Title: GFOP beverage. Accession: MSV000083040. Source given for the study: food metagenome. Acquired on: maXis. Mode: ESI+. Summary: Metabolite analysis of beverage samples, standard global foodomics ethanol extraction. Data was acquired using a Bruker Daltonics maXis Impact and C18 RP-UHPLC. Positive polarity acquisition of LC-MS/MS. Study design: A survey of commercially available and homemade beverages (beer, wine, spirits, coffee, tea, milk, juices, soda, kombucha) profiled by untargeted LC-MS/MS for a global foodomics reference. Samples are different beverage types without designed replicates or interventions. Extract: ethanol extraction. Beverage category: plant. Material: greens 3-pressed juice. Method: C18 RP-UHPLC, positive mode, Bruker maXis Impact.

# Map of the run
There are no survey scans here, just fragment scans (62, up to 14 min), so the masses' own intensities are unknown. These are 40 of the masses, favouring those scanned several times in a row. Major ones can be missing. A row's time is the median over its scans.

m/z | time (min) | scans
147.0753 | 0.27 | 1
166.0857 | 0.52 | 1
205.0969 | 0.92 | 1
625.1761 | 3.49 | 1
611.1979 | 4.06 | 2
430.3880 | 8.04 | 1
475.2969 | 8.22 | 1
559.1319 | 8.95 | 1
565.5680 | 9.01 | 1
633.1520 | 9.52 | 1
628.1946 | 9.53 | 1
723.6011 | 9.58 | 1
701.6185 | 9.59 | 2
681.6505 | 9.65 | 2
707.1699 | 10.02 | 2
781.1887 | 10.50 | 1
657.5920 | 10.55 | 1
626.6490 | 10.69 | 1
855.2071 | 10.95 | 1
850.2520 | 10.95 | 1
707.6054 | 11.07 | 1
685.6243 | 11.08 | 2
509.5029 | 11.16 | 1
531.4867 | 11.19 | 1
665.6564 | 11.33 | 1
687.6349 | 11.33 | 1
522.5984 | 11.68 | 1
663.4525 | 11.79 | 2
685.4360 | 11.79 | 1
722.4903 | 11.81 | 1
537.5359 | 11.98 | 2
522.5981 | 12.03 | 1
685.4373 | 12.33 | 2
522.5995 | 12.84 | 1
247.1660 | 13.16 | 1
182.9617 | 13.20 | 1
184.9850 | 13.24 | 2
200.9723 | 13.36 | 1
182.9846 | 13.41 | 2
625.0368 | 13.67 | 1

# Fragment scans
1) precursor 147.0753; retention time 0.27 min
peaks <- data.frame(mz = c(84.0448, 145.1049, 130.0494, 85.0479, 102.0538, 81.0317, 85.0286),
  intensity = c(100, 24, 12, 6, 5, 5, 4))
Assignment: Likely Glutamine, NC(=O)CCC(N)C(=O)O (C5H10N2O3, [M+H]+). Estimated probability 0.88. Likely class: Carboxylic acids and derivatives.
Annotated peaks:
- m/z 130.0494 C5H8NO3+
- m/z 102.0538 C4H8NO2+
- m/z 85.0286 C4H5O2+
- m/z 84.0448 C4H6NO+
Ranked candidates for C5H10N2O3 [M+H]+:
- Glutamine, NC(=O)CCC(N)C(=O)O 88%
- something else 12%

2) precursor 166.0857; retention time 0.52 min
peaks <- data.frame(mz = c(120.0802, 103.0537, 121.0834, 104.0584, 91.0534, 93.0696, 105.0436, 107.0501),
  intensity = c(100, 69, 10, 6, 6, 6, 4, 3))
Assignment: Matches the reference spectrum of Phenylalanine. Formula C9H11NO2, ion [M+H]+, structure C(=O)(O)C(N)Cc1ccccc1. Compound class: Carboxylic acids and derivatives.
Annotated peaks:
- m/z 120.0802 C8H10N+ phenylalanine immonium
- m/z 107.0501 C7H7O+
- m/z 103.0537 C8H7+
- m/z 93.0696 C7H9+ (*Cc1ccccc1)
- m/z 91.0534 C7H7+ benzyl/tropylium

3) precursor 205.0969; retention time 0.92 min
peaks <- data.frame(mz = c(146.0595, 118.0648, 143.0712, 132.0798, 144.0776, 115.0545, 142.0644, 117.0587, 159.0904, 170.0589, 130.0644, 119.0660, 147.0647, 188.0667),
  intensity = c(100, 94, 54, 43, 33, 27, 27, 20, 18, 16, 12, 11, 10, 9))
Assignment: C11H12N2O2, seen as [M+H]+. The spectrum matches Tryptophan, NC(Cc1c[nH]c2ccccc12)C(=O)O (MSI level 2). Stereochemistry is not determined. Class: Organoheterocyclic compounds > Indoles and derivatives.
Annotated peaks:
- m/z 170.0589 C11H8NO+
- m/z 146.0595 C9H8NO+
- m/z 142.0644 C10H8N+
- m/z 132.0798 C9H10N+ (*Cc1c[nH]c2ccccc12)
- m/z 130.0644 C9H8N+ indolylmethyl (quinolinium)
- m/z 118.0648 C8H8N+ (*c1c[nH]c2ccccc12)
- m/z 115.0545 C9H7+

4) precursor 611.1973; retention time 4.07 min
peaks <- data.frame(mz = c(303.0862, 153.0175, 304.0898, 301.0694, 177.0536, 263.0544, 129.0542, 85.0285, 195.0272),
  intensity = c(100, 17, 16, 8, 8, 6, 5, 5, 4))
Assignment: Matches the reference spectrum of Hesperidin. Formula C28H34O15, ion [M+H]+, structure OC1C(C)OC(OCC2OC(Oc3cc(O)c4c(c3)OC(c3ccc(OC)c(O)c3)CC4=O)C(O)C(O)C2O)C(O)C1O. Alternative with the same formula: Neohesperidin (COc1ccc(C2CC(=O)c3c(O)cc(OC4OC(CO)C(O)C(O)C4OC4OC(C)C(O)C(O)C4O)cc3O2)cc1O). (Flavonoids).
Annotated peaks:
- m/z 303.0862 C16H15O6+
- m/z 301.0694 C16H13O6+
- m/z 263.0544 C13H11O6+
- m/z 177.0536 C10H9O3+
- m/z 153.0175 C7H5O4+
- m/z 129.0542 C6H9O3+
- m/z 85.0285 C4H5O2+

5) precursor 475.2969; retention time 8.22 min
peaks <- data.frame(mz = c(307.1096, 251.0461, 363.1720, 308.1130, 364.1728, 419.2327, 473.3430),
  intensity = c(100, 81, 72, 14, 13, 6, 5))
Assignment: Ion C28H44O4P+, likely [M+H]+ of C28H43O4P; structure open. Estimated probability 0.90. Likely class: Organic phosphoric acids and derivatives.
Annotated peaks:
- m/z 419.2327 C24H36O4P+
- m/z 363.1720 C20H28O4P+
- m/z 307.1096 C16H20O4P+
- m/z 251.0461 C12H12O4P+

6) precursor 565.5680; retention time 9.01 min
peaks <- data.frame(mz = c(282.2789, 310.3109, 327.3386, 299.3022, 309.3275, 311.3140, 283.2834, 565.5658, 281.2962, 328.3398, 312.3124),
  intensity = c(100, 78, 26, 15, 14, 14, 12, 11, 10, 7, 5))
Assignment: Tentatively N-[2-(hexadecanoylamino)ethyl]octadecanamide, CCCCCCCCCCCCCCCCCC(=O)NCCNC(=O)CCCCCCCCCCCCCCC or a related isomer (C36H72N2O2, [M+H]+). Estimated probability 0.52. Likely class: Fatty Acyls.
Annotated peaks:
- m/z 565.5658 precursor
- m/z 327.3386 C20H43N2O+
- m/z 310.3109 C20H40NO+
- m/z 309.3275 C20H41N2+
- m/z 282.2789 C18H36NO+
- m/z 281.2962 C18H37N2+
Ranked candidates for C36H72N2O2 [M+H]+:
- N-[2-(hexadecanoylamino)ethyl]octadecanamide, CCCCCCCCCCCCCCCCCC(=O)NCCNC(=O)CCCCCCCCCCCCCCC 43%
- something else 57%

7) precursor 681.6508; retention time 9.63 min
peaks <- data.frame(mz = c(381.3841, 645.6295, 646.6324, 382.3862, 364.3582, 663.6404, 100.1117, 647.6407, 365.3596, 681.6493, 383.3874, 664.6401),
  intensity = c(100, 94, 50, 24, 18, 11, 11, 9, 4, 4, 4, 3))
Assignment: Tentatively CCCCCCC(O)CCCCCCCCCCC(=O)NCCCCCCNC(=O)CCCCCCCCCCC(O)CCCCCC or a related isomer (C42H84N2O4, [M+H]+). Estimated probability 0.51. Likely class: Fatty Acyls.
Annotated peaks:
- m/z 681.6493 precursor
- m/z 663.6404 C42H83N2O3+
- m/z 645.6295 C42H81N2O2+
- m/z 381.3841 C24H49N2O+
- m/z 364.3582 C24H46NO+
- m/z 100.1117 C6H14N+

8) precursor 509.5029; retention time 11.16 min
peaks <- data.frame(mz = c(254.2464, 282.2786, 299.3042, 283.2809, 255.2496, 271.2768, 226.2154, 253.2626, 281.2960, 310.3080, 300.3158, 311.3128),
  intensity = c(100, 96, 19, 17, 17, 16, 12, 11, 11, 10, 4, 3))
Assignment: Tentatively N-[2-(tetradecanoylamino)ethyl]hexadecanamide, CCCCCCCCCCCCCCCC(=O)NCCNC(=O)CCCCCCCCCCCCC or a related isomer (C32H64N2O2, [M+H]+). Estimated probability 0.50. Likely class: Fatty Acyls.
Annotated peaks:
- m/z 299.3042 C18H39N2O+
- m/z 282.2786 C18H36NO+
- m/z 281.2960 C18H37N2+
- m/z 254.2464 C16H32NO+
- m/z 253.2626 C16H33N2+
- m/z 226.2154 C14H28NO+

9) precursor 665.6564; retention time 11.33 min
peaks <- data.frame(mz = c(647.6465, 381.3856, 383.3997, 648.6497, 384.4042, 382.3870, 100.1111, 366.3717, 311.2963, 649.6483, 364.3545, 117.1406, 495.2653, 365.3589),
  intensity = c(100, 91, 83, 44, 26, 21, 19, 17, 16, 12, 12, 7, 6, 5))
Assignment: Ion C42H85N2O3+, likely [M+H]+ of C42H84N2O3; structure open. Estimated probability 0.99. Likely class: Fatty Acyls.
Annotated peaks:
- m/z 647.6465 C42H83N2O2+
- m/z 383.3997 C24H51N2O+
- m/z 381.3856 C24H49N2O+
- m/z 366.3717 C24H48NO+
- m/z 311.2963 C20H39O2+
- m/z 100.1111 C6H14N+
Ranked candidates for C42H84N2O3 [M+H]+:
- CCCCCCCCCCCCCCCCCC(=O)NCCCCCCNC(=O)CCCCCCCCCCC(O)CCCCCC (in silico) 19%
- something else 81%

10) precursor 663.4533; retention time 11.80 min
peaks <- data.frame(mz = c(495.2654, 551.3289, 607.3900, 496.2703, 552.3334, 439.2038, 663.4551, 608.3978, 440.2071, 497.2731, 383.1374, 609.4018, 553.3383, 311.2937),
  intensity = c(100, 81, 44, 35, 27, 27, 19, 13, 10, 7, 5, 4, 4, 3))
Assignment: Tris(2,4-di-tert-butylphenyl)phosphate, C42H63O4P, [M+H]+, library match (level 2). SMILES CC(C)(C)c1ccc(OP(=O)(Oc2ccc(C(C)(C)C)cc2C(C)(C)C)Oc2ccc(C(C)(C)C)cc2C(C)(C)C)c(C(C)(C)C)c1 Stereochemistry is not determined. Class: Organic acids and derivatives > Organic phosphoric acids and derivatives.
Annotated peaks:
- m/z 663.4551 precursor
- m/z 608.3978 C38H57O4P+•
- m/z 607.3900 C38H56O4P+
- m/z 551.3289 C34H48O4P+
- m/z 495.2654 C30H40O4P+
- m/z 439.2038 C26H32O4P+

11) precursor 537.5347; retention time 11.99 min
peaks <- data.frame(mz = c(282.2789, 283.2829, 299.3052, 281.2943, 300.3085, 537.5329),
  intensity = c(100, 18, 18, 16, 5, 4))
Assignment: Tentatively N-[2-(hexadecanoylamino)ethyl]hexadecanamide, CCCCCCCCCCCCCCCC(=O)NCCNC(=O)CCCCCCCCCCCCCCC or a related isomer (C34H68N2O2, [M+H]+). Estimated probability 0.68. Likely class: Fatty Acyls.
Annotated peaks:
- m/z 537.5329 precursor
- m/z 299.3052 C18H39N2O+
- m/z 282.2789 C18H36NO+
- m/z 281.2943 C18H37N2+

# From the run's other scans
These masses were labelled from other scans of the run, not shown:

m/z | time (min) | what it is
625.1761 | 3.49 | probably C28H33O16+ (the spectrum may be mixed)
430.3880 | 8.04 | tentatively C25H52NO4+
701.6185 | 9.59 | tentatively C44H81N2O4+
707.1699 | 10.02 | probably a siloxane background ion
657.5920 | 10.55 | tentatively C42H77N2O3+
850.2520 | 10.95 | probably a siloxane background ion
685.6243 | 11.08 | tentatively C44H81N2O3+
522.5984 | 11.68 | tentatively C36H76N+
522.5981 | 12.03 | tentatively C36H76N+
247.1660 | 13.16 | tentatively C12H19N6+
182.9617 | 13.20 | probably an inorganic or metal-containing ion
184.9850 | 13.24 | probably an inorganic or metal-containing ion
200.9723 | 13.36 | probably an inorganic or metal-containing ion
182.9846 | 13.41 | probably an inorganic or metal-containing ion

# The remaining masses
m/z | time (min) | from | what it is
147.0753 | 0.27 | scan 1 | likely Glutamine, C5H10N2O3 [M+H]+
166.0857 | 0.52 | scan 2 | putatively Phenylalanine, C9H11NO2 [M+H]+
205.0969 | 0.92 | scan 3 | putatively Tryptophan, C11H12N2O2 [M+H]+
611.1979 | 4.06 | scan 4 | putatively Hesperidin or an isomer, C28H34O15 [M+H]+
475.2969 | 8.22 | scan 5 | probably C28H43O4P [M+H]+
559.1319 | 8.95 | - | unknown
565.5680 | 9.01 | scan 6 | tentatively N-[2-(hexadecanoylamino)ethyl]octadecanamide or an isomer, C36H72N2O2 [M+H]+, usually a lab contaminant
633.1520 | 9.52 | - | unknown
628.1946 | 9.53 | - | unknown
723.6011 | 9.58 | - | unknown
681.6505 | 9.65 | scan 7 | tentatively CCCCCCC(O)CCCCCCCCCCC(=O)NCCCCCCNC(=O)CCCCCCCCCCC(O)CCCCCC or an isomer, C42H84N2O4 [M+H]+, usually a lab contaminant
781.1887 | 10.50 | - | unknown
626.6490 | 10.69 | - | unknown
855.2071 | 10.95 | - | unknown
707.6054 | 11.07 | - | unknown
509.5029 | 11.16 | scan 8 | tentatively N-[2-(tetradecanoylamino)ethyl]hexadecanamide or an isomer, C32H64N2O2 [M+H]+, usually a lab contaminant
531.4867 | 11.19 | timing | probably [M+Na]+ of the molecule that gives 509.5029 (C32H64N2O2), usually a lab contaminant
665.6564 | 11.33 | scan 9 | probably C42H84N2O3 [M+H]+
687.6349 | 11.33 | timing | probably [M+Na]+ of the molecule that gives 665.6564 (C42H84N2O3)
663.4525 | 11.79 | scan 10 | putatively Tris(2,4-di-tert-butylphenyl)phosphate, C42H63O4P [M+H]+, usually a lab contaminant
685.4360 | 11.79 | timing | probably [M+Na]+ of the molecule that gives 663.4525 (putatively Tris(2,4-di-tert-butylphenyl)phosphate), usually a lab contaminant
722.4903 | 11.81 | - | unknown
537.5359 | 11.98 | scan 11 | tentatively N-[2-(hexadecanoylamino)ethyl]hexadecanamide or an isomer, C34H68N2O2 [M+H]+, usually a lab contaminant
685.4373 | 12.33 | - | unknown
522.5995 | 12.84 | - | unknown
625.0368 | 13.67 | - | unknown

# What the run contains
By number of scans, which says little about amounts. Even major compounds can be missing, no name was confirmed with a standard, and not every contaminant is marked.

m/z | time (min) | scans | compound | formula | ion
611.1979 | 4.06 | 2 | putatively Hesperidin or an isomer | C28H34O15 | [M+H]+
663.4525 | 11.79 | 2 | putatively Tris(2,4-di-tert-butylphenyl)phosphate, usually a lab contaminant | C42H63O4P | [M+H]+
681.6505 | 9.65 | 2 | tentatively CCCCCCC(O)CCCCCCCCCCC(=O)NCCCCCCNC(=O)CCCCCCCCCCC(O)CCCCCC or an isomer, usually a lab contaminant | C42H84N2O4 | [M+H]+
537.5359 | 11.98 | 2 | tentatively N-[2-(hexadecanoylamino)ethyl]hexadecanamide or an isomer, usually a lab contaminant | C34H68N2O2 | [M+H]+
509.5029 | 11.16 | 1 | tentatively N-[2-(tetradecanoylamino)ethyl]hexadecanamide or an isomer, usually a lab contaminant | C32H64N2O2 | [M+H]+
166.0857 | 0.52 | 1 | putatively Phenylalanine | C9H11NO2 | [M+H]+
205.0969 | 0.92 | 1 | putatively Tryptophan | C11H12N2O2 | [M+H]+
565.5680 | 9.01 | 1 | tentatively N-[2-(hexadecanoylamino)ethyl]octadecanamide or an isomer, usually a lab contaminant | C36H72N2O2 | [M+H]+
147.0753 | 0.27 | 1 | likely Glutamine | C5H10N2O3 | [M+H]+